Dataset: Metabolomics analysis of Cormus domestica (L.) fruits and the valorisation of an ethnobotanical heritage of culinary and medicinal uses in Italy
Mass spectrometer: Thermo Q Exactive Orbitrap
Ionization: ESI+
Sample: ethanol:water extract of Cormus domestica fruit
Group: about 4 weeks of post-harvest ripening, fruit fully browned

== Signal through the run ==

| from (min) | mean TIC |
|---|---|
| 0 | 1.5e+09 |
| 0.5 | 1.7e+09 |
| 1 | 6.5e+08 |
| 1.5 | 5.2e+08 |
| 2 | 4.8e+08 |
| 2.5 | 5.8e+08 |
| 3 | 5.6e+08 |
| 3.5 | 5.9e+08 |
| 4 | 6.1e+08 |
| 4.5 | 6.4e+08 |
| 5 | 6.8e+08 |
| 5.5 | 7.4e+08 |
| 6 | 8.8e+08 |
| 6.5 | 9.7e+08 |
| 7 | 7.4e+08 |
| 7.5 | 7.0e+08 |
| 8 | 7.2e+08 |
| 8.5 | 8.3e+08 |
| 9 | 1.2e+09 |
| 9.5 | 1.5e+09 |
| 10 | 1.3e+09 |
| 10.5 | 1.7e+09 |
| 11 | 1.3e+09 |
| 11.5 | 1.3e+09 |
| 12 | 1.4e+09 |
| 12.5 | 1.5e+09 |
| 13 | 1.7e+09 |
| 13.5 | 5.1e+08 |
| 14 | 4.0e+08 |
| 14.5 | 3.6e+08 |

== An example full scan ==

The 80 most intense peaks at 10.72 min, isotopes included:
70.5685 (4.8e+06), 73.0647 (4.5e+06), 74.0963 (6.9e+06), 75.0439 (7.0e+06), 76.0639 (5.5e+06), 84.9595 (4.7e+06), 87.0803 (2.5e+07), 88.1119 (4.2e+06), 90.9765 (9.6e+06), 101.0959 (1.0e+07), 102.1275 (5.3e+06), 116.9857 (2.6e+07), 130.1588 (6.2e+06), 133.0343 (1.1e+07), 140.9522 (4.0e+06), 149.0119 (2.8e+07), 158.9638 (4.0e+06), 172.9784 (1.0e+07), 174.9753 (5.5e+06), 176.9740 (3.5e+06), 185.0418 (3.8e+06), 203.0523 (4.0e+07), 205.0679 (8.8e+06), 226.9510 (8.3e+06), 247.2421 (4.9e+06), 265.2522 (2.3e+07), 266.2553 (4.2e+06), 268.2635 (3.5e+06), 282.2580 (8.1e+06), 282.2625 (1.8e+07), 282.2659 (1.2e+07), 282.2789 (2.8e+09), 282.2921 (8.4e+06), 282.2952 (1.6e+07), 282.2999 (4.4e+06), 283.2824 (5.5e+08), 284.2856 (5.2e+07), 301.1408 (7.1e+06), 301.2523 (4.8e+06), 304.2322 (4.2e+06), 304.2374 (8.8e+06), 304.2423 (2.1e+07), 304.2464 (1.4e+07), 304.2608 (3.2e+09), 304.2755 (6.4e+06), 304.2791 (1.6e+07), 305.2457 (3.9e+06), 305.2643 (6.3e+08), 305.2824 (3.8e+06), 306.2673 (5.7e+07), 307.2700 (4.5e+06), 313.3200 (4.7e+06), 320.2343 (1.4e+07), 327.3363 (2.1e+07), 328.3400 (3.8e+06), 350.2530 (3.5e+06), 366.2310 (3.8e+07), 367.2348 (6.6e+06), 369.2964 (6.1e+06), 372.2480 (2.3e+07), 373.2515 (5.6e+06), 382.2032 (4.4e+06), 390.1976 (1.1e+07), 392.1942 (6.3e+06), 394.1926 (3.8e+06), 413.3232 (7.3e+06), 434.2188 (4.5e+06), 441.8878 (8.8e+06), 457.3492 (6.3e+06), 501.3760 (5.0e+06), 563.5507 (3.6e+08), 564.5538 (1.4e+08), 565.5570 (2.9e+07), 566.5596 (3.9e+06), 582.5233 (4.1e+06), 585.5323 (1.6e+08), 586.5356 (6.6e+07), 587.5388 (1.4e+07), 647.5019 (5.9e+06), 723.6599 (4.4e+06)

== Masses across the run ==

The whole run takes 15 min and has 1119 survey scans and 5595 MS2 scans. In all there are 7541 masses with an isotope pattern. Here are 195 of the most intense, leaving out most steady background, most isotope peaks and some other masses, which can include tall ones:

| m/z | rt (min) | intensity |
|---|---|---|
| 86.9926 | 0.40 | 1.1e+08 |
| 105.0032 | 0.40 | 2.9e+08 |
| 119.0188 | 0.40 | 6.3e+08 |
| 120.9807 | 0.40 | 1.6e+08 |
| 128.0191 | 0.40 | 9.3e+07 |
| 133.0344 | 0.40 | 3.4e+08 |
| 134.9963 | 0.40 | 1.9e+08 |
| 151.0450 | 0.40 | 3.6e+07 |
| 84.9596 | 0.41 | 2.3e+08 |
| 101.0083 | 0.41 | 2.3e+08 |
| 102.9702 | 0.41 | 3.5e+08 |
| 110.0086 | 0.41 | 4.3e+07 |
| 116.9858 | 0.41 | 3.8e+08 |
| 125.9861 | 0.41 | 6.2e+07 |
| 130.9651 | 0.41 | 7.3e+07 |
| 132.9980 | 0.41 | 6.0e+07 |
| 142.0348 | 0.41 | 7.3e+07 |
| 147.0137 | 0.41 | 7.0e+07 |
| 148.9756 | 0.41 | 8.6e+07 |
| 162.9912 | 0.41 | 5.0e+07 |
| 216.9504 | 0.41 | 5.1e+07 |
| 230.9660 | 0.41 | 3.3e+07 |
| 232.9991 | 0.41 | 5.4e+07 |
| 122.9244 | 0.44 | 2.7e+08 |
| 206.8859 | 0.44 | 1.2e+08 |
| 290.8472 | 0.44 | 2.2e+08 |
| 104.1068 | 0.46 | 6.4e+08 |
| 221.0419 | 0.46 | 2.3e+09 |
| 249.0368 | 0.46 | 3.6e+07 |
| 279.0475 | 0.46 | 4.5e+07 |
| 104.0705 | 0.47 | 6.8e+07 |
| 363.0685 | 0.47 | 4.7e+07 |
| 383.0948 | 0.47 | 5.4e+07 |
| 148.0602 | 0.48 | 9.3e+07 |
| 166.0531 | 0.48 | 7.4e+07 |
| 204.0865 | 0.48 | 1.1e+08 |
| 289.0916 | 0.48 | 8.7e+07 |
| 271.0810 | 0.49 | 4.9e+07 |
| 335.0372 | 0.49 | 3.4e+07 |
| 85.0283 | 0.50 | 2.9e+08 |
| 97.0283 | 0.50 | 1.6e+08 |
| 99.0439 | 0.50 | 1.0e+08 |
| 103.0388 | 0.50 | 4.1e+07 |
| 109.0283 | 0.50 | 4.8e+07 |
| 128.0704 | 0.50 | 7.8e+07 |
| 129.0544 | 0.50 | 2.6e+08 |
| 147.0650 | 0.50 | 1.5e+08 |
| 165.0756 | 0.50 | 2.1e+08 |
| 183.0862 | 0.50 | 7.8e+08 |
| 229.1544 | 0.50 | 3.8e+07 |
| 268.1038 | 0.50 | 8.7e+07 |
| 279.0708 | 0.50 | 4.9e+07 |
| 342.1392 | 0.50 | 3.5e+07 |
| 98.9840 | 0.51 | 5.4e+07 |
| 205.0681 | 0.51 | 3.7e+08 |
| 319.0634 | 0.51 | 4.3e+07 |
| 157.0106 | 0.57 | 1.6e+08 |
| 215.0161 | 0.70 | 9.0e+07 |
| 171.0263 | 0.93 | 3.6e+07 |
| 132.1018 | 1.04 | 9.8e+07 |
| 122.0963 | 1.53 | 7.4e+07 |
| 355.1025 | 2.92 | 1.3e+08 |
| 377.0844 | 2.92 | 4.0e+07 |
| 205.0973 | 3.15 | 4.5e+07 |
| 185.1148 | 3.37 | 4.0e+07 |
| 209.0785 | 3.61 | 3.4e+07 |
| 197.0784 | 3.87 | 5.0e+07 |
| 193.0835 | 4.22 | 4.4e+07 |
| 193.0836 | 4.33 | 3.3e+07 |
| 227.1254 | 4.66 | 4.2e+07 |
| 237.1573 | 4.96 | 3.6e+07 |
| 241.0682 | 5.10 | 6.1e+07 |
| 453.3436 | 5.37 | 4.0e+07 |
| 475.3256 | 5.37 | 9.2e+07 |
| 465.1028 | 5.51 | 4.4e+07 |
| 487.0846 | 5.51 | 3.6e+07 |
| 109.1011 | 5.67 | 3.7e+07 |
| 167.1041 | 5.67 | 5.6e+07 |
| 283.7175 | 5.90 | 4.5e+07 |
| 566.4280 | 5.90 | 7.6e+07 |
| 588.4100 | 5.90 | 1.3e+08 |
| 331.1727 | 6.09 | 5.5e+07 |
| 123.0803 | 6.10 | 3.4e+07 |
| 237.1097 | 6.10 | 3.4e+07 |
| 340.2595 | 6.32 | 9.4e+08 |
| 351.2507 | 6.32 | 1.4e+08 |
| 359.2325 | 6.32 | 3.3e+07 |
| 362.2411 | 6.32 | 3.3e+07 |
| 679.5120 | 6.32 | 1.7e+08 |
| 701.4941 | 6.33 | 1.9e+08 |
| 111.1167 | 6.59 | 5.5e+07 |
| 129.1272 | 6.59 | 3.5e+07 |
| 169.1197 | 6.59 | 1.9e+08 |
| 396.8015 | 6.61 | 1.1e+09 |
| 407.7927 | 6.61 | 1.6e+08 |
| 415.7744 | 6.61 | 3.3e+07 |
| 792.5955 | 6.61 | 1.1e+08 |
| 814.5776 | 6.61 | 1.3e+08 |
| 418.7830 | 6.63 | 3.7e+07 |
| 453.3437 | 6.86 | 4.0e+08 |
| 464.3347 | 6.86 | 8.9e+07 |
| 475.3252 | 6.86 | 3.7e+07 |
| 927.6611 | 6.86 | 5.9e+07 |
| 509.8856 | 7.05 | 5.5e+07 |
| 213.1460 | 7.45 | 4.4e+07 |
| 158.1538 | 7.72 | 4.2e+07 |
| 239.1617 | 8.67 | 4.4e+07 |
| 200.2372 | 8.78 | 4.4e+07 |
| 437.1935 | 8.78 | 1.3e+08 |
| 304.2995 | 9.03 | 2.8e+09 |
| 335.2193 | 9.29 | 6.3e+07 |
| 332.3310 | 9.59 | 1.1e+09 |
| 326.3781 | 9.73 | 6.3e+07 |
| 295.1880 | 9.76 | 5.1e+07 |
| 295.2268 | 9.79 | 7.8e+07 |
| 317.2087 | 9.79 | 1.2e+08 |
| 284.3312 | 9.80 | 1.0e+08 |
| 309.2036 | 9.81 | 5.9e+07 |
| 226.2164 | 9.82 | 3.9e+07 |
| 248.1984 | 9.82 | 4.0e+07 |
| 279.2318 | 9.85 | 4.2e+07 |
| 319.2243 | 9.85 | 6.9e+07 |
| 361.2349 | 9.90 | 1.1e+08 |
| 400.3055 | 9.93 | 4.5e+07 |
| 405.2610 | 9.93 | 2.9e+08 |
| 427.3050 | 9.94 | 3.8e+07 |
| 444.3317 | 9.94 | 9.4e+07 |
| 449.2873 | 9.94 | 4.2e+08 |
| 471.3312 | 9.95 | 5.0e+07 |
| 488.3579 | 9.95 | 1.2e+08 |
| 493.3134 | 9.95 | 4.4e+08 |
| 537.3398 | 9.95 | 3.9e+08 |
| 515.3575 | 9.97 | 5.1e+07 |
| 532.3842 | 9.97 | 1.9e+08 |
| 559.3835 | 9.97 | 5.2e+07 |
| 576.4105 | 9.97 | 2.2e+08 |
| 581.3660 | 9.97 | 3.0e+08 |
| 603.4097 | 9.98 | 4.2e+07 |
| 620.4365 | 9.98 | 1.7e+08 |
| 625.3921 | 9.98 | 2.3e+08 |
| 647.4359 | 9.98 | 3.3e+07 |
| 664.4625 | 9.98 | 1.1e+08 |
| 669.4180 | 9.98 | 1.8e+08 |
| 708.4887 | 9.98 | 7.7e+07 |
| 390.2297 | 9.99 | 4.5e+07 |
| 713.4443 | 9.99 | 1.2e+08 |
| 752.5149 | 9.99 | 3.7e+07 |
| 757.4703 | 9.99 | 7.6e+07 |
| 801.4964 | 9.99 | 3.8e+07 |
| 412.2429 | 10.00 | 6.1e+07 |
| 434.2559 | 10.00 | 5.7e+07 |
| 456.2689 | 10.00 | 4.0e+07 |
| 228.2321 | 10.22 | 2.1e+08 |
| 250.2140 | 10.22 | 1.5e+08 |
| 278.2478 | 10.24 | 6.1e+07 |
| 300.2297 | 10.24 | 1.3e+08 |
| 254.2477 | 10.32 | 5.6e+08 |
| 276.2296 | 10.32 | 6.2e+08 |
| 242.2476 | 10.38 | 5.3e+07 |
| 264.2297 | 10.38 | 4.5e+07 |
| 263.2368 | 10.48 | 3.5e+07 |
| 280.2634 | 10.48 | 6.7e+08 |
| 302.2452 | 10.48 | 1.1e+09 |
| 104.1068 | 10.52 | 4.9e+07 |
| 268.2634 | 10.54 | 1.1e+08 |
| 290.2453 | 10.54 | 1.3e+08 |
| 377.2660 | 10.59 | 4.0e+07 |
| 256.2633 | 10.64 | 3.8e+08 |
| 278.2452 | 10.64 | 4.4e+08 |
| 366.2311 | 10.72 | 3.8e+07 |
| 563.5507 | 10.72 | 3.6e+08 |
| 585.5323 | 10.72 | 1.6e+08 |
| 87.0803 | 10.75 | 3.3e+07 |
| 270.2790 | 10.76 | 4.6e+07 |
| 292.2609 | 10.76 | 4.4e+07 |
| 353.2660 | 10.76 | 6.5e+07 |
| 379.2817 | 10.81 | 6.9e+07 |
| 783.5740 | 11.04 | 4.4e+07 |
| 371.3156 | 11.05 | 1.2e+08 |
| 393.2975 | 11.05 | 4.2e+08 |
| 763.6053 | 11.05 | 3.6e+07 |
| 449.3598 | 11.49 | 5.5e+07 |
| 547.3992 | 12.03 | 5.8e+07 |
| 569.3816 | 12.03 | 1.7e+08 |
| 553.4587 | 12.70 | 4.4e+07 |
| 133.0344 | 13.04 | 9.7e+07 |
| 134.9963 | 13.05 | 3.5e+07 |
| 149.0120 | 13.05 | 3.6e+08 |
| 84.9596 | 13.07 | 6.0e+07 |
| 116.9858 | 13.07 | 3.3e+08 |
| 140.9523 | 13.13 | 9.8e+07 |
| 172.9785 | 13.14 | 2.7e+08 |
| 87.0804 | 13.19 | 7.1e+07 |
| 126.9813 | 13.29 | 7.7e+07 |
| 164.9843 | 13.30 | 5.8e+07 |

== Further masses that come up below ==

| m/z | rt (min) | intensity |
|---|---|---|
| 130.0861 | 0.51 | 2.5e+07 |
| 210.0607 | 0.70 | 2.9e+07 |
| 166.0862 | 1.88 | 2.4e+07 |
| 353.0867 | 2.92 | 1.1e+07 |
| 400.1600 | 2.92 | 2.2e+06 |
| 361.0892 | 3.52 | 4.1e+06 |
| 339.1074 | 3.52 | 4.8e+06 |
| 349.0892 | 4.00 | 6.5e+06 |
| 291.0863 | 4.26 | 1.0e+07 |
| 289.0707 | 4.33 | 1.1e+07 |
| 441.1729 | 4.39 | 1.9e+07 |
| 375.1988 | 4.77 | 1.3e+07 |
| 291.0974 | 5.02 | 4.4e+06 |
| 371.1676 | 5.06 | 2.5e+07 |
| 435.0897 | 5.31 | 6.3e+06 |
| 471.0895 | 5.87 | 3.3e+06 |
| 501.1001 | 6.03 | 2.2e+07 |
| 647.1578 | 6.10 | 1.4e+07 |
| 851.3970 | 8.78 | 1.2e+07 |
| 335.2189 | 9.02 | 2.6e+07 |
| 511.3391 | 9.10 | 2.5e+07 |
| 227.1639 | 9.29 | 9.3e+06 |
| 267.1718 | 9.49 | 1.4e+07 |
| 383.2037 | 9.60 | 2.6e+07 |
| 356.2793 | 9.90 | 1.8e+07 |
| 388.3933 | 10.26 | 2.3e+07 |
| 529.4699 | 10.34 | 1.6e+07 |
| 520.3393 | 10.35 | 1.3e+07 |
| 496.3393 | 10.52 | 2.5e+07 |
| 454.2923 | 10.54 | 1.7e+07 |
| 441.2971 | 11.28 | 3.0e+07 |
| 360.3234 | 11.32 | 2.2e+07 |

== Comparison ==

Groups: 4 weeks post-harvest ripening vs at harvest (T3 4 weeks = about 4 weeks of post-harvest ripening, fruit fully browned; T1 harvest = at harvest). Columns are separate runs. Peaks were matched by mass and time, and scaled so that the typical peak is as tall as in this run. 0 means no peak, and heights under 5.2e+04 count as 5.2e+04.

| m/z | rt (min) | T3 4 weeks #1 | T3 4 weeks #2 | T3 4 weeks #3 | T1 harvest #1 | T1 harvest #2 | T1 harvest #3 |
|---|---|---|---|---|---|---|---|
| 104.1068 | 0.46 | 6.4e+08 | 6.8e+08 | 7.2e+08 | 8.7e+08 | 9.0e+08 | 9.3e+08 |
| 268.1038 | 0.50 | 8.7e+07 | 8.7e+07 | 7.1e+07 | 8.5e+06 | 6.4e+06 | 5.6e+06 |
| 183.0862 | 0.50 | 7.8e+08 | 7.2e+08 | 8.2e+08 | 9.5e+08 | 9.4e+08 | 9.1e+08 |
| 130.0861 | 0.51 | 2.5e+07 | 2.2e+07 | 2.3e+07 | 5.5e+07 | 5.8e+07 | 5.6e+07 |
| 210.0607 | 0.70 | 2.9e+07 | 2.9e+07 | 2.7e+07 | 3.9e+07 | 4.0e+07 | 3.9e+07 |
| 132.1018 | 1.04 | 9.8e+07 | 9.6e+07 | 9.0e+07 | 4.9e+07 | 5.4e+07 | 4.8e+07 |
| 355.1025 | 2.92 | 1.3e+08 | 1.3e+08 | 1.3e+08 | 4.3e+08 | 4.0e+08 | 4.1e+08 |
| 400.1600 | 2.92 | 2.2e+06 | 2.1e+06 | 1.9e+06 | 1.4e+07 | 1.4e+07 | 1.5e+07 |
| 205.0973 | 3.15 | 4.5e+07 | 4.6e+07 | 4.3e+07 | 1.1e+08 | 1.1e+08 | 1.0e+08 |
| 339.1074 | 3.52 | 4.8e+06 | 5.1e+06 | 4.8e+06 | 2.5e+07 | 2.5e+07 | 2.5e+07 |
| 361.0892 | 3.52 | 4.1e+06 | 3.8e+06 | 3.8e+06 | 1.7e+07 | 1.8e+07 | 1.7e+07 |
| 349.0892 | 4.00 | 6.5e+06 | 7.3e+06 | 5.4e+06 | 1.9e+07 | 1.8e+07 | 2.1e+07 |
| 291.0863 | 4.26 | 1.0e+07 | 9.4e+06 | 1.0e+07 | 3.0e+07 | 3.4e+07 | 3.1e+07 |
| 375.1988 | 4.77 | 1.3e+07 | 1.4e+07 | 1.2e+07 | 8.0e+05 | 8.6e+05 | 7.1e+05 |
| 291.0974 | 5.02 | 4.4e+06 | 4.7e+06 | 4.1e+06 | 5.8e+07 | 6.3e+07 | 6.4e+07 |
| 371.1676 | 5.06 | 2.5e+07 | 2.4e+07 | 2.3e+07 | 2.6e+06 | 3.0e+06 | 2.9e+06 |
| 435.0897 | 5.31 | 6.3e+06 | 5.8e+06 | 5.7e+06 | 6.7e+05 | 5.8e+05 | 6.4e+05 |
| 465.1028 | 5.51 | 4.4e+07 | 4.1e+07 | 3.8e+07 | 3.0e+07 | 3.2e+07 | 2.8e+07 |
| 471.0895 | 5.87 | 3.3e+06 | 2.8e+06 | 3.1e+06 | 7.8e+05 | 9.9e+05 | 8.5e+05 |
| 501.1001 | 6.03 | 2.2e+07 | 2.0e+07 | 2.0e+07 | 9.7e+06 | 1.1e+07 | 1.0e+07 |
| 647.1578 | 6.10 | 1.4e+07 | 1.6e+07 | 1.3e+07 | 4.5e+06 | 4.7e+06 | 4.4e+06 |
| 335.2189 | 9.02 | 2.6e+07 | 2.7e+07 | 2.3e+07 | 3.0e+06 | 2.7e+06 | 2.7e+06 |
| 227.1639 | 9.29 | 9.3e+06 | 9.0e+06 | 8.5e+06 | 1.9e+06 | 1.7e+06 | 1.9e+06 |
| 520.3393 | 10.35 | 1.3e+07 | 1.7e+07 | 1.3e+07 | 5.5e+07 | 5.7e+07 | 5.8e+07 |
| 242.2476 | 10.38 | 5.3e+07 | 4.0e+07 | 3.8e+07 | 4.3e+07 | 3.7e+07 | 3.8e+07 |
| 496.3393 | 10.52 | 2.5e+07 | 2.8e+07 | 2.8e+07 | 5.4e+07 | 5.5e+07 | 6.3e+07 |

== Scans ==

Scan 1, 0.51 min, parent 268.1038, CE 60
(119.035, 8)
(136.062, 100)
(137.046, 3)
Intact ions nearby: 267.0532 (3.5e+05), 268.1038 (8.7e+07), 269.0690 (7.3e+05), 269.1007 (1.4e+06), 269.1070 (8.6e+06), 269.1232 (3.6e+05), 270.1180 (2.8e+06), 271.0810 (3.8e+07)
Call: Putatively Adenosine (C10H13N5O4, [M+H]+): Nc1ncnc2c1ncn2C1OC(CO)C(O)C1O No standard was run, so an isomer is possible. Class: Purine nucleosides.

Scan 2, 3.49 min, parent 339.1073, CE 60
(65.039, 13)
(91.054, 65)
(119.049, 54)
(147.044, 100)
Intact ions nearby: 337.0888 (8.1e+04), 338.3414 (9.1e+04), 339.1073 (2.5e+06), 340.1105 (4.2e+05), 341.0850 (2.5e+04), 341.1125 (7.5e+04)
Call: [M+H]+ of C16H18O8; a weak lead is 4-P-Coumaroylquinic acid, O=C(C=Cc1ccc(O)cc1)OC1C(O)CC(O)(C(=O)O)CC1O or something close to it.

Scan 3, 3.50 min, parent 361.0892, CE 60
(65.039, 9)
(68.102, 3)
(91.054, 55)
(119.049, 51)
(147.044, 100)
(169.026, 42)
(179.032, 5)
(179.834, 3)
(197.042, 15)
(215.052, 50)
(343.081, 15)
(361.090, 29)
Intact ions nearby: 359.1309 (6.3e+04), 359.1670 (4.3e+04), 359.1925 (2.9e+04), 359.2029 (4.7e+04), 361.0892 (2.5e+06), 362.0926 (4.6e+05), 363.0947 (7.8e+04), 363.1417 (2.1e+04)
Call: Comes out with scan 2, and the two masses fit one molecule, C16H18O8, as [M+H]+ there and [M+Na]+ here. Without that clue: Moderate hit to 1,3,4-trihydroxy-5-[(E)-3-(4-hydroxyphenyl)prop-2-enoyl]oxycyclohexane-1-carboxylic acid, O=C(C=Cc1ccc(O)cc1)OC1CC(O)(C(=O)O)CC(O)C1O; C16H18O8 as [M+Na]+. The formula is firmer than the structure. (Organooxygen compounds)

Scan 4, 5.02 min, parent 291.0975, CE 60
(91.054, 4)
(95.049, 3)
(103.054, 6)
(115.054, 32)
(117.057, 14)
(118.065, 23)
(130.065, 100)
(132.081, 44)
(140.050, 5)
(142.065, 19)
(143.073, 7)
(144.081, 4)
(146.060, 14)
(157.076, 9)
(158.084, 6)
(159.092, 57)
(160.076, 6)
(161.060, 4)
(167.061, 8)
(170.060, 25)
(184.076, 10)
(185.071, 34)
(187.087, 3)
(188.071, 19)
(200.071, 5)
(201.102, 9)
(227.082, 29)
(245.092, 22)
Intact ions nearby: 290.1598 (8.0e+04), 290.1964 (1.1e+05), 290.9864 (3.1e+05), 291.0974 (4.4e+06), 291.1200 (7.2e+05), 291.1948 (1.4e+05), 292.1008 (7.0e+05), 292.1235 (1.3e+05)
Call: Neutral losses: CH2O2 to 245.092, CH2O2 + H2O to 227.082. [M+H]+ of C14H14N2O5; best candidate, uncertain: Malonyltryptophan, O=C(O)CC(=O)NC(Cc1c[nH]c2ccccc12)C(=O)O. Class: Carboxylic acids and derivatives.
Candidates for C14H14N2O5 [M+H]+, with the chance of each:
Malonyltryptophan, O=C(O)CC(=O)NC(Cc1c[nH]c2ccccc12)C(=O)O: 0.66
not listed: 0.34

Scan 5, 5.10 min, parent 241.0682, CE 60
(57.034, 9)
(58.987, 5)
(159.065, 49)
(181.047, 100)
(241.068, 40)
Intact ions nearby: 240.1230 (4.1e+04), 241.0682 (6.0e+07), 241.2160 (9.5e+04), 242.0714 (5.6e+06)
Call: C9H14O6, seen as [M+Na]+; assigned to triacetin, CC(=O)OCC(COC(C)=O)OC(C)=O. Class: Glycerolipids.
Candidates for C9H14O6 [M+Na]+, with the chance of each:
triacetin, CC(=O)OCC(COC(C)=O)OC(C)=O: 0.93
not listed: 0.07

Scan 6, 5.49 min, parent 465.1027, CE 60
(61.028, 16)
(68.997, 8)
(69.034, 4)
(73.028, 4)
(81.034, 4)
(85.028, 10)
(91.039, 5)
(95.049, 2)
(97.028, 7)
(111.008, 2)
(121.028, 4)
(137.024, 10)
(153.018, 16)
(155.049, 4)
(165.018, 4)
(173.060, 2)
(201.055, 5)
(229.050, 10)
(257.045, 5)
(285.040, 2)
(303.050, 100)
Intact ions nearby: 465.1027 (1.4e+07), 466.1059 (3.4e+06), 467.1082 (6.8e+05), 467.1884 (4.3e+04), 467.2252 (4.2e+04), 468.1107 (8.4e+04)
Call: C21H20O12, seen as [M+H]+. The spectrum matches Hyperoside, C1(O)C(CO)OC(Oc2c(-c3ccc(O)c(O)c3)oc3cc(O)cc(O)c3c2=O)C(O)C1O (MSI level 2). A positional isomer or stereoisomer could give the same spectrum. Class: Phenylpropanoids and polyketides > Flavonoids.

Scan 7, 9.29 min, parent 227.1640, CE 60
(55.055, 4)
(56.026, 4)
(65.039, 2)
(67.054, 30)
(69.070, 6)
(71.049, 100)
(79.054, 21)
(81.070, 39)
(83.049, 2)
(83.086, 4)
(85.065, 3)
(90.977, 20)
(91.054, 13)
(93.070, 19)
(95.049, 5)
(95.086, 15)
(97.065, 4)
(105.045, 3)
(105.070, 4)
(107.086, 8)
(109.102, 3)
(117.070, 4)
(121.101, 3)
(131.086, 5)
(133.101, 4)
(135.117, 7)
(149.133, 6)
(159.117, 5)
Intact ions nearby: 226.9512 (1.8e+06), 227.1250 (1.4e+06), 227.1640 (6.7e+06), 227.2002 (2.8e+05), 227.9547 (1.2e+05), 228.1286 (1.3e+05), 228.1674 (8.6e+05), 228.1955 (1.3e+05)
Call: Tentatively the lipid FA 12:2;O methyl ester (C13H22O3, [M+H]+).

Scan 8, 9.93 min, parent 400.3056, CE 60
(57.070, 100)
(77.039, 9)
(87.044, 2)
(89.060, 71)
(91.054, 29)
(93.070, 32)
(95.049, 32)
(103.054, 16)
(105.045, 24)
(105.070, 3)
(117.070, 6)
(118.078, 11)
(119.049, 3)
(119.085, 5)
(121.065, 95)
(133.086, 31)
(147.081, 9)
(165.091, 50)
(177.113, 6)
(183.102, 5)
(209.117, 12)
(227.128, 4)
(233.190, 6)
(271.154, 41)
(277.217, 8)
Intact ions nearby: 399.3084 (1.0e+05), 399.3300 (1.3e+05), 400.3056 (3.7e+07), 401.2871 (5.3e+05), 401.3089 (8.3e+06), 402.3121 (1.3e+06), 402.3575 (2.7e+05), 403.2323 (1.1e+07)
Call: [M+NH4]+ of C22H38O5, probably Triton X-45(n=4), CC(C)(C)CC(C)(C)c1ccc(OCCOCCOCCOCCO)cc1. Class: Benzene and substituted derivatives.
Candidates for C22H38O5 [M+NH4]+, with the chance of each:
Triton X-45(n=4), CC(C)(C)CC(C)(C)c1ccc(OCCOCCOCCOCCO)cc1: 0.76
not listed: 0.24

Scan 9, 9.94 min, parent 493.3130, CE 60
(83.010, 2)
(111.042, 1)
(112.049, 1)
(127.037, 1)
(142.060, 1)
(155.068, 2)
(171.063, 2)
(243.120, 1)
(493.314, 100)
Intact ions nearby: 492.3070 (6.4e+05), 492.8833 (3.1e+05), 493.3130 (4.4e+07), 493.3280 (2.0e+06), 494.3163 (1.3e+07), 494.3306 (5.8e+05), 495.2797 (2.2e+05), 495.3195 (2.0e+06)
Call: [M+Na]+ of C26H46O7; best candidate, uncertain: CC(C)(C)CC(C)(C)c1ccc(OCCOCCOCCOCCOCCOCCO)cc1.
Candidates for C26H46O7 [M+Na]+, with the chance of each:
CC(C)(C)CC(C)(C)c1ccc(OCCOCCOCCOCCOCCOCCO)cc1: 0.68
not listed: 0.32

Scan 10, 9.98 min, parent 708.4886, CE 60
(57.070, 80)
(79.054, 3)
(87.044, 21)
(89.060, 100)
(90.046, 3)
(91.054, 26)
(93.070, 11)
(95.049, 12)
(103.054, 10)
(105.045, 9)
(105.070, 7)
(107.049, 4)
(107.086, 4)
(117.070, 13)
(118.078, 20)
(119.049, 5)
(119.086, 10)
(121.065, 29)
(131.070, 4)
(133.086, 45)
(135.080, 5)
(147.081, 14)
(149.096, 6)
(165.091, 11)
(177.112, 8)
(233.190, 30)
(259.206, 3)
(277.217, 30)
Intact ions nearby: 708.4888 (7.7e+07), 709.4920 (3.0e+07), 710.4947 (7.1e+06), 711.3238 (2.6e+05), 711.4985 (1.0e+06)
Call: [M+NH4]+ of C36H66O12, probably Octoxynol-11, CC(C)(C)CC(C)(C)c1ccc(OCCOCCOCCOCCOCCOCCOCCOCCOCCOCCOCCO)cc1. Class: Benzene and substituted derivatives.
Candidates for C36H66O12 [M+NH4]+, with the chance of each:
Octoxynol-11, CC(C)(C)CC(C)(C)c1ccc(OCCOCCOCCOCCOCCOCCOCCOCCOCCOCCOCCO)cc1: 0.73
CCCCCCCCc1ccc(OCCOCCOCCOCCOCCOCCOCCOCCOCCOCCOCCO)cc1: 0.03
not listed: 0.24

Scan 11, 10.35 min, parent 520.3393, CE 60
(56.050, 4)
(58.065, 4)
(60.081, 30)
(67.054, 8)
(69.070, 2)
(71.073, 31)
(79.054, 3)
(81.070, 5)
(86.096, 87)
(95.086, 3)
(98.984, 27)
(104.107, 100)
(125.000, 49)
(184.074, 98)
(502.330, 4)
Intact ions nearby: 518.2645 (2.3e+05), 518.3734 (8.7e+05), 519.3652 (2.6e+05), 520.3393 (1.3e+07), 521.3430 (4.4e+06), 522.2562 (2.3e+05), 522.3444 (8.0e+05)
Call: [M+H]+ of LPC 18:2, C26H50NO7P (rule-based lipid annotation). The chain is known only by its carbons and double bonds.

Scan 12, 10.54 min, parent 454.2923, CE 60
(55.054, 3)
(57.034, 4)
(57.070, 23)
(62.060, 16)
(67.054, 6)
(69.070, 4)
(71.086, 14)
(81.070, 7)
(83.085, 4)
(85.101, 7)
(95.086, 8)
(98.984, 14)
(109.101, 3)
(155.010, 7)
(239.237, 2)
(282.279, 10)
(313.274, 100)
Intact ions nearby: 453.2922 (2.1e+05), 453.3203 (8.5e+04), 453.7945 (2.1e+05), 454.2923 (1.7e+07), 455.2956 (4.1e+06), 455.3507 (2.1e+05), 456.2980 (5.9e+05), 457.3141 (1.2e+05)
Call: Fragments are those of a lysophosphatidylethanolamine. Mass fits LPE 16:0, C21H44NO7P, as [M+H]+. The spectrum gives chain length, not branching or attachment site.

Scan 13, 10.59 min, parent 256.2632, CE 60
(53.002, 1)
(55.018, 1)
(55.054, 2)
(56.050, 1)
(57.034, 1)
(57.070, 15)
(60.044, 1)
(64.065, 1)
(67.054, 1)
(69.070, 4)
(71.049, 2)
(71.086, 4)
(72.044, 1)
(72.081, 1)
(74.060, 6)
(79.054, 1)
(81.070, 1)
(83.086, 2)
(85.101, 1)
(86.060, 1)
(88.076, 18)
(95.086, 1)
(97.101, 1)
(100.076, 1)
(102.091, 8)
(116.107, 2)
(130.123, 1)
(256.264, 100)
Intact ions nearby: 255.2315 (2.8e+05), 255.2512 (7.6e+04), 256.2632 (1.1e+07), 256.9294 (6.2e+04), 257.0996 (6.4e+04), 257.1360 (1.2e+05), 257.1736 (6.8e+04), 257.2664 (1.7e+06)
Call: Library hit: Palmitamide; C16H33NO; [M+H]+; CCCCCCCCCCCCCCCC(N)=O. In shorthand, FA 16:0 amide. The spectrum does not place double bonds or branches. Class: Lipids and lipid-like molecules / Fatty Acyls.

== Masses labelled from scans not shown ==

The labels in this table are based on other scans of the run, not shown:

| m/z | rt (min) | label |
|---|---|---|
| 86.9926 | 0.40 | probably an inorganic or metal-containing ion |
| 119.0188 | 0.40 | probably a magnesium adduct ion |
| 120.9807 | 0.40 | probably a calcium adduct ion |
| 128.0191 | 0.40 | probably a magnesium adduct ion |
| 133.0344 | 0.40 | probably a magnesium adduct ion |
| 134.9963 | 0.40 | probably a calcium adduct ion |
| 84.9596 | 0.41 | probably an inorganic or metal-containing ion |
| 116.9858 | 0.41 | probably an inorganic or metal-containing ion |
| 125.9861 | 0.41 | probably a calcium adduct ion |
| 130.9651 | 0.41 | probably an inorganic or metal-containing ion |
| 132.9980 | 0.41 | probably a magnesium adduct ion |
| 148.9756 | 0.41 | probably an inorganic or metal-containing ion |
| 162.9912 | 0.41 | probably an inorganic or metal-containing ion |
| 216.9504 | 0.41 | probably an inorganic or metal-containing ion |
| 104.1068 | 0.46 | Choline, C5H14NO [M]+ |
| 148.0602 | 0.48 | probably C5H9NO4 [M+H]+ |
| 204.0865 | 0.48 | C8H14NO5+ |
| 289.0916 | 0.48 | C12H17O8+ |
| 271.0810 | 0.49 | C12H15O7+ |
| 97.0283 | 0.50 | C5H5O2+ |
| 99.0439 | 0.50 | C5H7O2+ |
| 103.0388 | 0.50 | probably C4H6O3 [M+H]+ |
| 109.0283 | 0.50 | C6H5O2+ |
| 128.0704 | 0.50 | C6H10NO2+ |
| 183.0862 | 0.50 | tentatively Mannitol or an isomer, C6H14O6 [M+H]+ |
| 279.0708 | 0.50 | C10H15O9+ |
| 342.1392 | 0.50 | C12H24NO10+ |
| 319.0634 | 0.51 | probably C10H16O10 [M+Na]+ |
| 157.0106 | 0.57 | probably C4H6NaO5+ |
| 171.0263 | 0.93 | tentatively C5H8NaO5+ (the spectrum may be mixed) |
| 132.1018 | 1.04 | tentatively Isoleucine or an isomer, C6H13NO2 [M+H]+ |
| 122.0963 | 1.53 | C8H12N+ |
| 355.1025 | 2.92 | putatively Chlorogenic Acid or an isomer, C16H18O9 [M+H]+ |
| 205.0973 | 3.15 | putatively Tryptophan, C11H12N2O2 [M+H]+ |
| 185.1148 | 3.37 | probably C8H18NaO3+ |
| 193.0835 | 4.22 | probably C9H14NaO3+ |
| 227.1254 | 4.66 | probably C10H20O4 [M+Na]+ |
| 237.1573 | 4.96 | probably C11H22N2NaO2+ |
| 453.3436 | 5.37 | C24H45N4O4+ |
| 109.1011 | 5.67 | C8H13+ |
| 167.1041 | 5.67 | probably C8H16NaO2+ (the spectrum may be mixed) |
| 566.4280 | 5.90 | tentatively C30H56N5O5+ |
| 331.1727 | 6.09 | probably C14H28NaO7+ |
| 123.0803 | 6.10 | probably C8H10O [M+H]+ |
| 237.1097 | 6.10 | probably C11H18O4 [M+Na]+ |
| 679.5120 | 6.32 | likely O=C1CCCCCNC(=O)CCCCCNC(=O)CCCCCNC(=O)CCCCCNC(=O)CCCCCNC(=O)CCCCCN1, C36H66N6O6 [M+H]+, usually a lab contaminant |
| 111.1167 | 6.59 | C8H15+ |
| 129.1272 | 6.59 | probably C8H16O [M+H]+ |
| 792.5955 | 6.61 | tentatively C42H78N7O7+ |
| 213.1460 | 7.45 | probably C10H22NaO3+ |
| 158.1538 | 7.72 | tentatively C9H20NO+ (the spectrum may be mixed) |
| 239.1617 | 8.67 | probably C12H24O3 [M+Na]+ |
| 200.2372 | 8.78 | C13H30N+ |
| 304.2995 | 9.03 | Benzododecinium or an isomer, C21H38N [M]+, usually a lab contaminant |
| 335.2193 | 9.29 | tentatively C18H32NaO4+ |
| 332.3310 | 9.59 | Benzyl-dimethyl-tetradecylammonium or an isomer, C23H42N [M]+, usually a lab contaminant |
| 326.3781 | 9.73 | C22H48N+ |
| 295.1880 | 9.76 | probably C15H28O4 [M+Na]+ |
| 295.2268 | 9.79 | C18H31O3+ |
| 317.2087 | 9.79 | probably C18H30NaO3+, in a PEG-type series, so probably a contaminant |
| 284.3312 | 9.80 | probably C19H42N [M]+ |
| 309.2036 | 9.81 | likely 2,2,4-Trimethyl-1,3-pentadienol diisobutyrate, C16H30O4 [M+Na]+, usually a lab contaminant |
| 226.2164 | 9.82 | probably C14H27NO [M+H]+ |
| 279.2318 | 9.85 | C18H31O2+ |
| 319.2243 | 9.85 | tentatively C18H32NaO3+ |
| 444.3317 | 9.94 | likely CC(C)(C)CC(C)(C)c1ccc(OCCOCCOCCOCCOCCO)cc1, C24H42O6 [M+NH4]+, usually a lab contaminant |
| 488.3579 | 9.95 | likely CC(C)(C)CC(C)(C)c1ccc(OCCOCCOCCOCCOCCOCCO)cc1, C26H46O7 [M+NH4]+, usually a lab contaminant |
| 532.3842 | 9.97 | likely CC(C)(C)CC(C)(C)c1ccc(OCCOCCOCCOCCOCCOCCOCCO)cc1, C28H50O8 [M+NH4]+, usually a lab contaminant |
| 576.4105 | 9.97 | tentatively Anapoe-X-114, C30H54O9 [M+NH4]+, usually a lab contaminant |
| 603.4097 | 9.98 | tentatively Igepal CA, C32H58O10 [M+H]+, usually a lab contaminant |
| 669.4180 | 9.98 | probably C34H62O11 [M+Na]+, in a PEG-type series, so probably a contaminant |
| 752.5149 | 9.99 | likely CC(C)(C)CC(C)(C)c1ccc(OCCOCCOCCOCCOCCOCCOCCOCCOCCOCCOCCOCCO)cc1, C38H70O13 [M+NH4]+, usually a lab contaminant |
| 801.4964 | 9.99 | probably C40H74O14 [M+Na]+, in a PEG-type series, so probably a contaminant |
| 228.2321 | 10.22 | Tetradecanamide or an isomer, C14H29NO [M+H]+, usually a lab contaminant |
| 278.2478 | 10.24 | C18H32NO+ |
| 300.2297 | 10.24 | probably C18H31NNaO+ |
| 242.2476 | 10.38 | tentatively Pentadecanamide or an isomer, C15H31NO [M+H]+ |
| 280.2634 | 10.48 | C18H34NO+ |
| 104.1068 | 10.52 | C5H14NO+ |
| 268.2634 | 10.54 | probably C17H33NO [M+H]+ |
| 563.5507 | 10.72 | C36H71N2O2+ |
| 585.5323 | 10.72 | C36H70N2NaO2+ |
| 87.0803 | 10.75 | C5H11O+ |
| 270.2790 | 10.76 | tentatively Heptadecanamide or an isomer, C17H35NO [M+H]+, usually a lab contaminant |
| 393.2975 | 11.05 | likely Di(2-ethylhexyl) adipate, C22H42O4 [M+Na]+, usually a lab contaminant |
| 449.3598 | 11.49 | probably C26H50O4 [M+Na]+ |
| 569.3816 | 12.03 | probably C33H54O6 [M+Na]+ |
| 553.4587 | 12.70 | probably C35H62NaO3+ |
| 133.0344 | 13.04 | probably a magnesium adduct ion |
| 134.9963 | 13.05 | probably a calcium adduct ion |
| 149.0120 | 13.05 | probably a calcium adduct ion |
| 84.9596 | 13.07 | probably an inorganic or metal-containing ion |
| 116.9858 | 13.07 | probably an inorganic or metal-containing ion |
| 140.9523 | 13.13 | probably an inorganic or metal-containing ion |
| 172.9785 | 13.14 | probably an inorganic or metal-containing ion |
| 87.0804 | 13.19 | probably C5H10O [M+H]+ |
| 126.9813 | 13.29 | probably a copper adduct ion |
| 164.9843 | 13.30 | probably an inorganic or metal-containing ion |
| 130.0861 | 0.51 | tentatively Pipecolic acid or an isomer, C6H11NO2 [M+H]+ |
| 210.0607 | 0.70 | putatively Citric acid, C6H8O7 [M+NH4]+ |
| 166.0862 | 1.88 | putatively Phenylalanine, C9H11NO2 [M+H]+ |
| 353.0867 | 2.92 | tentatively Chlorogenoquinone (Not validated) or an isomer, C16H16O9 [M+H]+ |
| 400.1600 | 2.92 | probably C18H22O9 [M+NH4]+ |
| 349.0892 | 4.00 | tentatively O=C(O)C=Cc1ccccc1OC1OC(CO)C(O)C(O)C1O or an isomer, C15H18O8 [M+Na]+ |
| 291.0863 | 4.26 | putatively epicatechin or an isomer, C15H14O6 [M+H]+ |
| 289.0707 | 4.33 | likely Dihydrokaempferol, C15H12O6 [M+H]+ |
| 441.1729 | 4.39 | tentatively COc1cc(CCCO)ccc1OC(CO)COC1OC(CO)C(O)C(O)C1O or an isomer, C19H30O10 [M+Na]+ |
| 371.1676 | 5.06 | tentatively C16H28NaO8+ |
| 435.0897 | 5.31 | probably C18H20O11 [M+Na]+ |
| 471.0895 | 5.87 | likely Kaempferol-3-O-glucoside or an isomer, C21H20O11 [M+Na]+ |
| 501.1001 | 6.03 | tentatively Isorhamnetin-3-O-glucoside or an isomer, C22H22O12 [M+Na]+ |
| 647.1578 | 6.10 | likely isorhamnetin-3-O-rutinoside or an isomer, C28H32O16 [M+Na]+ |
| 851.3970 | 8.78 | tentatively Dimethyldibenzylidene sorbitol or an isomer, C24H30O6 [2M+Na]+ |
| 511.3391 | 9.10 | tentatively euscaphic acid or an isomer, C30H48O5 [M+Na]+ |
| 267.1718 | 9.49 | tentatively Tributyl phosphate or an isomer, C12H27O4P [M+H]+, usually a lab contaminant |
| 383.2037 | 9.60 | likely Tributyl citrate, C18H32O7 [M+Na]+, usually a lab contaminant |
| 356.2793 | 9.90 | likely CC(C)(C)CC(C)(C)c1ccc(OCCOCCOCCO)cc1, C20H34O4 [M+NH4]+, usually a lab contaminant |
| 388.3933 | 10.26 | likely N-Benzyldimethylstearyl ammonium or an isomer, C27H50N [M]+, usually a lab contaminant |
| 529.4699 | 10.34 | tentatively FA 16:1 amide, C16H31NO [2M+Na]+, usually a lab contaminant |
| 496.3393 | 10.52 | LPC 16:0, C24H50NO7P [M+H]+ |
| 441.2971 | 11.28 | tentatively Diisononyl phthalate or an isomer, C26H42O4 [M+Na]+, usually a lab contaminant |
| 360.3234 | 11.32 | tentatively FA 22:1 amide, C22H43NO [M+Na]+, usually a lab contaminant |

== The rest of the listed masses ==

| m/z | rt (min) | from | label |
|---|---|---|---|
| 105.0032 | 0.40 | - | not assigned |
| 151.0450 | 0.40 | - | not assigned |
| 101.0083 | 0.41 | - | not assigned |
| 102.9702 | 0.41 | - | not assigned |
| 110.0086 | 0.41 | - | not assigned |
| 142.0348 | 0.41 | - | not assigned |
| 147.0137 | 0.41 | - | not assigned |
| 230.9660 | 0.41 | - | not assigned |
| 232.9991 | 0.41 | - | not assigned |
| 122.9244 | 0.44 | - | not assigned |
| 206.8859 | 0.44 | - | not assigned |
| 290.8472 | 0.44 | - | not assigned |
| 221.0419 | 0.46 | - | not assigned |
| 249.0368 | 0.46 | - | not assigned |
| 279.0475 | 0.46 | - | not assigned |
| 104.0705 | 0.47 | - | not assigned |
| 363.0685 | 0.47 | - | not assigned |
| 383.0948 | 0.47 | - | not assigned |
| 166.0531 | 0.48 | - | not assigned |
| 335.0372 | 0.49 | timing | probably [M+K]+ of the molecule that gives 319.0634 (C10H16O10) |
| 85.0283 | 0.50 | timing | probably [M+H-H2O]+ of the molecule that gives 103.0388 (C4H6O3) |
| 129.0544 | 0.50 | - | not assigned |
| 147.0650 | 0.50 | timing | probably [M+H-2H2O]+ of the molecule that gives 183.0862 (tentatively Mannitol or an isomer) |
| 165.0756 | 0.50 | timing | probably [M+H-H2O]+ of the molecule that gives 183.0862 (tentatively Mannitol or an isomer) |
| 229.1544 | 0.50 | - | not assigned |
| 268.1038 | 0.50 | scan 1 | putatively Adenosine, C10H13N5O4 [M+H]+ |
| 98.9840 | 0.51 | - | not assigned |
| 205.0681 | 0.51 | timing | probably [M+Na]+ of the molecule that gives 183.0862 (tentatively Mannitol or an isomer) |
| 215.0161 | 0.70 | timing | probably [M+Na]+ of the molecule that gives 210.0607 (putatively Citric acid) |
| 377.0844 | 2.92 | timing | probably [M+Na]+ of the molecule that gives 355.1025 (putatively Chlorogenic Acid or an isomer) |
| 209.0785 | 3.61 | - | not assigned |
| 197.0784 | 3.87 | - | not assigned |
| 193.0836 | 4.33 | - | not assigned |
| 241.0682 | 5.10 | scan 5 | triacetin, C9H14O6 [M+Na]+ |
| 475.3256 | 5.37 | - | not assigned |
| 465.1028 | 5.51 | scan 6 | putatively Hyperoside or an isomer, C21H20O12 [M+H]+ |
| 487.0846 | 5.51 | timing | probably [M+Na]+ of the molecule that gives 465.1028 (putatively Hyperoside or an isomer) |
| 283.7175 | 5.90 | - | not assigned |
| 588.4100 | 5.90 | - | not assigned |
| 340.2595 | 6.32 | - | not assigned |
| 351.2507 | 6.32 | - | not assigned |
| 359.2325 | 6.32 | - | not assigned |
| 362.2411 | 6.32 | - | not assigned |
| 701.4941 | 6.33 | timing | probably [M+Na]+ of the molecule that gives 679.5120 (C36H66N6O6), usually a lab contaminant |
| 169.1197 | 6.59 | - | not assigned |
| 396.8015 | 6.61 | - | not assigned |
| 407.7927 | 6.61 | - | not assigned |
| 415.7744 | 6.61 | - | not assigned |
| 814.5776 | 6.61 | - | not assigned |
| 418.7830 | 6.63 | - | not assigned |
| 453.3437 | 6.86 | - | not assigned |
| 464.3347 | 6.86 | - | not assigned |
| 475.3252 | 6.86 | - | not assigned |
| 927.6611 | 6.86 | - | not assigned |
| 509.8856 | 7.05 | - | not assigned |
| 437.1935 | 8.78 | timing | probably [M+Na]+ of the molecule that gives 851.3970 (tentatively Dimethyldibenzylidene sorbitol or an isomer) |
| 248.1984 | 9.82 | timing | probably [M+Na]+ of the molecule that gives 226.2164 (C14H27NO) |
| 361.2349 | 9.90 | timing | probably [M+Na]+ of the molecule that gives 356.2793 (likely CC(C)(C)CC(C)(C)c1ccc(OCCOCCOCCO)cc1), usually a lab contaminant |
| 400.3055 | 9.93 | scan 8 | likely Triton X-45(n=4), C22H38O5 [M+NH4]+, usually a lab contaminant |
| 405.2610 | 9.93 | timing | probably [M+Na]+ of the molecule that gives 400.3055 (likely Triton X-45(n=4)), usually a lab contaminant |
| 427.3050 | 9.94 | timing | probably [M+H]+ of the molecule that gives 444.3317 (likely CC(C)(C)CC(C)(C)c1ccc(OCCOCCOCCOCCOCCO)cc1), usually a lab contaminant |
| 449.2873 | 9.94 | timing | probably [M+Na]+ of the molecule that gives 444.3317 (likely CC(C)(C)CC(C)(C)c1ccc(OCCOCCOCCOCCOCCO)cc1), usually a lab contaminant |
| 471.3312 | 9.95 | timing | probably [M+H]+ of the molecule that gives 488.3579 (C26H46O7), usually a lab contaminant |
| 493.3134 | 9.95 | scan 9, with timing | probably [M+Na]+ of the molecule that gives 488.3579 (C26H46O7), usually a lab contaminant |
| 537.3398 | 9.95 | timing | probably [M+Na]+ of the molecule that gives 532.3842 (C28H50O8), usually a lab contaminant |
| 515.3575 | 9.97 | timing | probably [M+H]+ of the molecule that gives 532.3842 (C28H50O8), usually a lab contaminant |
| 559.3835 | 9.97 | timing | probably [M+H]+ of the molecule that gives 576.4105 (tentatively Anapoe-X-114), usually a lab contaminant |
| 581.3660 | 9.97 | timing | probably [M+Na]+ of the molecule that gives 576.4105 (tentatively Anapoe-X-114), usually a lab contaminant |
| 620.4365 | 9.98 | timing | probably [M+NH4]+ of the molecule that gives 603.4097 (tentatively Igepal CA), usually a lab contaminant |
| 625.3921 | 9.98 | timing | probably [M+Na]+ of the molecule that gives 603.4097 (tentatively Igepal CA), usually a lab contaminant |
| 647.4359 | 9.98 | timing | probably [M+H]+ of the molecule that gives 669.4180 (C34H62O11), in a PEG-type series, so probably a contaminant |
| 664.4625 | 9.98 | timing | probably [M+NH4]+ of the molecule that gives 669.4180 (C34H62O11), in a PEG-type series, so probably a contaminant |
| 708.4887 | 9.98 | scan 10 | likely Octoxynol-11, C36H66O12 [M+NH4]+, usually a lab contaminant |
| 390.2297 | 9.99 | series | probably a PEG-type polymer or detergent, in a series 44.026 Da apart in neutral mass |
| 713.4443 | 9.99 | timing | probably [M+Na]+ of the molecule that gives 708.4887 (likely Octoxynol-11), usually a lab contaminant |
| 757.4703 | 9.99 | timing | probably [M+Na]+ of the molecule that gives 752.5149 (C38H70O13), usually a lab contaminant |
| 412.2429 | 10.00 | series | probably a PEG-type polymer or detergent, in a series 44.026 Da apart in neutral mass |
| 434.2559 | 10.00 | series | probably a PEG-type polymer or detergent, in a series 44.026 Da apart in neutral mass |
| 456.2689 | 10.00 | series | probably a PEG-type polymer or detergent, in a series 44.026 Da apart in neutral mass |
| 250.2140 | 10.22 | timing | probably [M+Na]+ of the molecule that gives 228.2321 (Tetradecanamide or an isomer), usually a lab contaminant |
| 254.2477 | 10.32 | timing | probably [M+H]+ of the molecule that gives 529.4699 (tentatively FA 16:1 amide), usually a lab contaminant |
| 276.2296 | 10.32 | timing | probably [M+Na]+ of the molecule that gives 529.4699 (tentatively FA 16:1 amide), usually a lab contaminant |
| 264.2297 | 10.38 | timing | probably [M+Na]+ of the molecule that gives 242.2476 (tentatively Pentadecanamide or an isomer) |
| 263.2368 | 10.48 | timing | probably [M+H-NH3]+ of the molecule that gives 280.2634 (C18H33NO) |
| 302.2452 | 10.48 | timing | probably [M+Na]+ of the molecule that gives 280.2634 (C18H33NO) |
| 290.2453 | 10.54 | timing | probably [M+Na]+ of the molecule that gives 268.2634 (C17H33NO) |
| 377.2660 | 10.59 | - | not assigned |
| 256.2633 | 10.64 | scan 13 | putatively Palmitamide or an isomer, C16H33NO [M+H]+, usually a lab contaminant |
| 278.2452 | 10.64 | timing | probably [M+Na]+ of the molecule that gives 256.2633 (putatively Palmitamide or an isomer), usually a lab contaminant |
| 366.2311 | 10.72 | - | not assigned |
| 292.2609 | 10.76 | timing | probably [M+Na]+ of the molecule that gives 270.2790 (tentatively Heptadecanamide or an isomer), usually a lab contaminant |
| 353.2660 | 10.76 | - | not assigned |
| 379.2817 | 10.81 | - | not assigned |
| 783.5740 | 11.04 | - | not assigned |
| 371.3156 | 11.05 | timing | probably [M+H]+ of the molecule that gives 393.2975 (likely Di(2-ethylhexyl) adipate), usually a lab contaminant |
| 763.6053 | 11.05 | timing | probably [2M+Na]+ of the molecule that gives 393.2975 (likely Di(2-ethylhexyl) adipate), usually a lab contaminant |
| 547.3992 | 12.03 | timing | probably [M+H]+ of the molecule that gives 569.3816 (C33H54O6) |
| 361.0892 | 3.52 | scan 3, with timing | tentatively 1,3,4-trihydroxy-5-[(E)-3-(4-hydroxyphenyl)prop-2-enoyl]oxycyclohexane-1-carboxylic acid or an isomer, C16H18O8 [M+Na]+, though it may just be [M+Na]+ of the molecule that gives 339.1074 (tentatively 4-P-Coumaroylquinic acid or an isomer) |
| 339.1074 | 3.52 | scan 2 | tentatively 4-P-Coumaroylquinic acid or an isomer, C16H18O8 [M+H]+ |
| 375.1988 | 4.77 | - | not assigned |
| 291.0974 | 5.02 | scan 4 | tentatively Malonyltryptophan, C14H14N2O5 [M+H]+ |
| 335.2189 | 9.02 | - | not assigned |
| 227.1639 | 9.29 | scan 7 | tentatively FA 12:2;O methyl ester, C13H22O3 [M+H]+ |
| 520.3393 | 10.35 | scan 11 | LPC 18:2, C26H50NO7P [M+H]+ |
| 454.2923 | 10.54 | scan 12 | LPE 16:0, C21H44NO7P [M+H]+ |

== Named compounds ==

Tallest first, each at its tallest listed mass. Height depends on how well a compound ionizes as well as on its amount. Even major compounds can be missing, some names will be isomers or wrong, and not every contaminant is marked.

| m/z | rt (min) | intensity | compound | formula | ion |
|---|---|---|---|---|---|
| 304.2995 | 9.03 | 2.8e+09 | Benzododecinium or an isomer, usually a lab contaminant | C21H38N | [M]+ |
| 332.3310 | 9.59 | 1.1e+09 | Benzyl-dimethyl-tetradecylammonium or an isomer, usually a lab contaminant | C23H42N | [M]+ |
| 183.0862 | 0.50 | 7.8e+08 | tentatively Mannitol or an isomer | C6H14O6 | [M+H]+ |
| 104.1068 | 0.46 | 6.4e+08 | Choline | C5H14NO | [M]+ |
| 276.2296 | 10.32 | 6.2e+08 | tentatively FA 16:1 amide, usually a lab contaminant | C16H31NO | probably [M+Na]+ |
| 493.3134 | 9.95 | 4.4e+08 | likely CC(C)(C)CC(C)(C)c1ccc(OCCOCCOCCOCCOCCOCCO)cc1, usually a lab contaminant | C26H46O7 | probably [M+Na]+ |
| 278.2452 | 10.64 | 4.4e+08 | putatively Palmitamide or an isomer, usually a lab contaminant | C16H33NO | probably [M+Na]+ |
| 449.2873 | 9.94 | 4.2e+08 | likely CC(C)(C)CC(C)(C)c1ccc(OCCOCCOCCOCCOCCO)cc1, usually a lab contaminant | C24H42O6 | probably [M+Na]+ |
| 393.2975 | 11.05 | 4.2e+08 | likely Di(2-ethylhexyl) adipate, usually a lab contaminant | C22H42O4 | [M+Na]+ |
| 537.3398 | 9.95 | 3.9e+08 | likely CC(C)(C)CC(C)(C)c1ccc(OCCOCCOCCOCCOCCOCCOCCO)cc1, usually a lab contaminant | C28H50O8 | probably [M+Na]+ |
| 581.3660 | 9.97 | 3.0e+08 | tentatively Anapoe-X-114, usually a lab contaminant | C30H54O9 | probably [M+Na]+ |
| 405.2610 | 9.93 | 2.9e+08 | likely Triton X-45(n=4), usually a lab contaminant | C22H38O5 | probably [M+Na]+ |
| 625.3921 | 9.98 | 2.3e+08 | tentatively Igepal CA, usually a lab contaminant | C32H58O10 | probably [M+Na]+ |
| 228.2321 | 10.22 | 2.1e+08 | Tetradecanamide or an isomer, usually a lab contaminant | C14H29NO | [M+H]+ |
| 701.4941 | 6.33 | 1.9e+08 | likely O=C1CCCCCNC(=O)CCCCCNC(=O)CCCCCNC(=O)CCCCCNC(=O)CCCCCNC(=O)CCCCCN1, usually a lab contaminant | C36H66N6O6 | probably [M+Na]+ |
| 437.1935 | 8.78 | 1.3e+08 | tentatively Dimethyldibenzylidene sorbitol or an isomer | C24H30O6 | probably [M+Na]+ |
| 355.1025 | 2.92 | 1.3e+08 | putatively Chlorogenic Acid or an isomer | C16H18O9 | [M+H]+ |
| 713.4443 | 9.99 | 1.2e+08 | likely Octoxynol-11, usually a lab contaminant | C36H66O12 | probably [M+Na]+ |
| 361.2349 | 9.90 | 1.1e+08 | likely CC(C)(C)CC(C)(C)c1ccc(OCCOCCOCCO)cc1, usually a lab contaminant | C20H34O4 | probably [M+Na]+ |
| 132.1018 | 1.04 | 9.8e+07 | tentatively Isoleucine or an isomer | C6H13NO2 | [M+H]+ |
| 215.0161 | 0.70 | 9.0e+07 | putatively Citric acid | C6H8O7 | probably [M+Na]+ |
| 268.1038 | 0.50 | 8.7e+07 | putatively Adenosine | C10H13N5O4 | [M+H]+ |
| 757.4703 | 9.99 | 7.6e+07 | likely CC(C)(C)CC(C)(C)c1ccc(OCCOCCOCCOCCOCCOCCOCCOCCOCCOCCOCCOCCO)cc1, usually a lab contaminant | C38H70O13 | probably [M+Na]+ |
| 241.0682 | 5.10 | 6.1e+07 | triacetin | C9H14O6 | [M+Na]+ |
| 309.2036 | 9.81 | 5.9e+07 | likely 2,2,4-Trimethyl-1,3-pentadienol diisobutyrate, usually a lab contaminant | C16H30O4 | [M+Na]+ |
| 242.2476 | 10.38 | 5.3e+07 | tentatively Pentadecanamide or an isomer | C15H31NO | [M+H]+ |
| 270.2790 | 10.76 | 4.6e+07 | tentatively Heptadecanamide or an isomer, usually a lab contaminant | C17H35NO | [M+H]+ |
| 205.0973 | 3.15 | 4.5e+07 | putatively Tryptophan | C11H12N2O2 | [M+H]+ |
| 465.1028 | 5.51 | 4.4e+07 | putatively Hyperoside or an isomer | C21H20O12 | [M+H]+ |
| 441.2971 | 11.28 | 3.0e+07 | tentatively Diisononyl phthalate or an isomer, usually a lab contaminant | C26H42O4 | [M+Na]+ |
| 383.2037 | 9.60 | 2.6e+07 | likely Tributyl citrate, usually a lab contaminant | C18H32O7 | [M+Na]+ |
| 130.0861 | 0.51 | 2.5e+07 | tentatively Pipecolic acid or an isomer | C6H11NO2 | [M+H]+ |
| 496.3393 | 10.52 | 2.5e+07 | LPC 16:0 | C24H50NO7P | [M+H]+ |
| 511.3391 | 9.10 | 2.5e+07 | tentatively euscaphic acid or an isomer | C30H48O5 | [M+Na]+ |
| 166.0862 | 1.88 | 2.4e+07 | putatively Phenylalanine | C9H11NO2 | [M+H]+ |
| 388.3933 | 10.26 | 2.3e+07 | likely N-Benzyldimethylstearyl ammonium or an isomer, usually a lab contaminant | C27H50N | [M]+ |
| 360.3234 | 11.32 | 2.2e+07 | tentatively FA 22:1 amide, usually a lab contaminant | C22H43NO | [M+Na]+ |
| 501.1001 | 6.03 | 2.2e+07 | tentatively Isorhamnetin-3-O-glucoside or an isomer | C22H22O12 | [M+Na]+ |
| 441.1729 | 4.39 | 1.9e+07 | tentatively COc1cc(CCCO)ccc1OC(CO)COC1OC(CO)C(O)C(O)C1O or an isomer | C19H30O10 | [M+Na]+ |
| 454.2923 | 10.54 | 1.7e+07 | LPE 16:0 | C21H44NO7P | [M+H]+ |
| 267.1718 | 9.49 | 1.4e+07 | tentatively Tributyl phosphate or an isomer, usually a lab contaminant | C12H27O4P | [M+H]+ |
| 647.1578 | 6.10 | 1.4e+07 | likely isorhamnetin-3-O-rutinoside or an isomer | C28H32O16 | [M+Na]+ |
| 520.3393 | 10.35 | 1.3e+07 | LPC 18:2 | C26H50NO7P | [M+H]+ |
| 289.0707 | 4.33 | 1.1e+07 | likely Dihydrokaempferol | C15H12O6 | [M+H]+ |
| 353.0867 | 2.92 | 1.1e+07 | tentatively Chlorogenoquinone (Not validated) or an isomer | C16H16O9 | [M+H]+ |

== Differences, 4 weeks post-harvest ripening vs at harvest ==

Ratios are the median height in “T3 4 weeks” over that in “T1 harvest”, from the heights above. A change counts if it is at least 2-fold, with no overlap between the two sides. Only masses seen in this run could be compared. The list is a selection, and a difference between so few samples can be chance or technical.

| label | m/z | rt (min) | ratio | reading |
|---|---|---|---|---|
| not assigned | 375.1988 | 4.77 | 16 | more in T3 4 weeks |
| putatively Adenosine, C10H13N5O4 [M+H]+ | 268.1038 | 0.50 | 14 | more in T3 4 weeks |
| not assigned | 335.2189 | 9.02 | 9.6 | more in T3 4 weeks |
| probably C18H20O11 [M+Na]+ | 435.0897 | 5.31 | 9.1 | more in T3 4 weeks |
| tentatively C16H28NaO8+ | 371.1676 | 5.06 | 8.3 | more in T3 4 weeks |
| tentatively FA 12:2;O methyl ester, C13H22O3 [M+H]+ | 227.1639 | 9.29 | 4.7 | more in T3 4 weeks |
| likely Kaempferol-3-O-glucoside or an isomer, C21H20O11 [M+Na]+ | 471.0895 | 5.87 | 3.6 | more in T3 4 weeks |
| likely isorhamnetin-3-O-rutinoside or an isomer, C28H32O16 [M+Na]+ | 647.1578 | 6.10 | 3.1 | more in T3 4 weeks |
| tentatively Isorhamnetin-3-O-glucoside or an isomer, C22H22O12 [M+Na]+ | 501.1001 | 6.03 | 2 | more in T3 4 weeks |
| tentatively Isoleucine or an isomer, C6H13NO2 [M+H]+ | 132.1018 | 1.04 | 1.96 | not clearly different |
| putatively Hyperoside or an isomer, C21H20O12 [M+H]+ | 465.1028 | 5.51 | 1.4 | not clearly different |
| tentatively Pentadecanamide or an isomer, C15H31NO [M+H]+ | 242.2476 | 10.38 | 1.1 | not clearly different |
| tentatively Mannitol or an isomer, C6H14O6 [M+H]+ | 183.0862 | 0.50 | 0.83 | not clearly different |
| Choline, C5H14NO [M]+ | 104.1068 | 0.46 | 0.76 | not clearly different |
| putatively Citric acid, C6H8O7 [M+NH4]+ | 210.0607 | 0.70 | 0.74 | not clearly different |
| LPC 16:0, C24H50NO7P [M+H]+ | 496.3393 | 10.52 | 0.51 | not clearly different |
| tentatively Pipecolic acid or an isomer, C6H11NO2 [M+H]+ | 130.0861 | 0.51 | 0.41 | less in T3 4 weeks |
| putatively Tryptophan, C11H12N2O2 [M+H]+ | 205.0973 | 3.15 | 0.41 | less in T3 4 weeks |
| tentatively O=C(O)C=Cc1ccccc1OC1OC(CO)C(O)C(O)C1O or an isomer, C15H18O8 [M+Na]+ | 349.0892 | 4.00 | 0.34 | less in T3 4 weeks |
| putatively epicatechin or an isomer, C15H14O6 [M+H]+ | 291.0863 | 4.26 | 0.32 | less in T3 4 weeks |
| putatively Chlorogenic Acid or an isomer, C16H18O9 [M+H]+ | 355.1025 | 2.92 | 0.32 | less in T3 4 weeks |
| LPC 18:2, C26H50NO7P [M+H]+ | 520.3393 | 10.35 | 0.23 | less in T3 4 weeks |
| tentatively 1,3,4-trihydroxy-5-[(E)-3-(4-hydroxyphenyl)prop-2-enoyl]oxycyclohexane-1-carboxylic acid or an isomer, C16H18O8 [M+Na]+, though it may just be [M+Na]+ of the molecule that gives 339.1074 (tentatively 4-P-Coumaroylquinic acid or an isomer) | 361.0892 | 3.52 | 0.22 | less in T3 4 weeks |
| tentatively 4-P-Coumaroylquinic acid or an isomer, C16H18O8 [M+H]+ | 339.1074 | 3.52 | 0.19 | less in T3 4 weeks |
| probably C18H22O9 [M+NH4]+ | 400.1600 | 2.92 | 0.15 | less in T3 4 weeks |
| tentatively Malonyltryptophan, C14H14N2O5 [M+H]+ | 291.0974 | 5.02 | 0.07 | less in T3 4 weeks |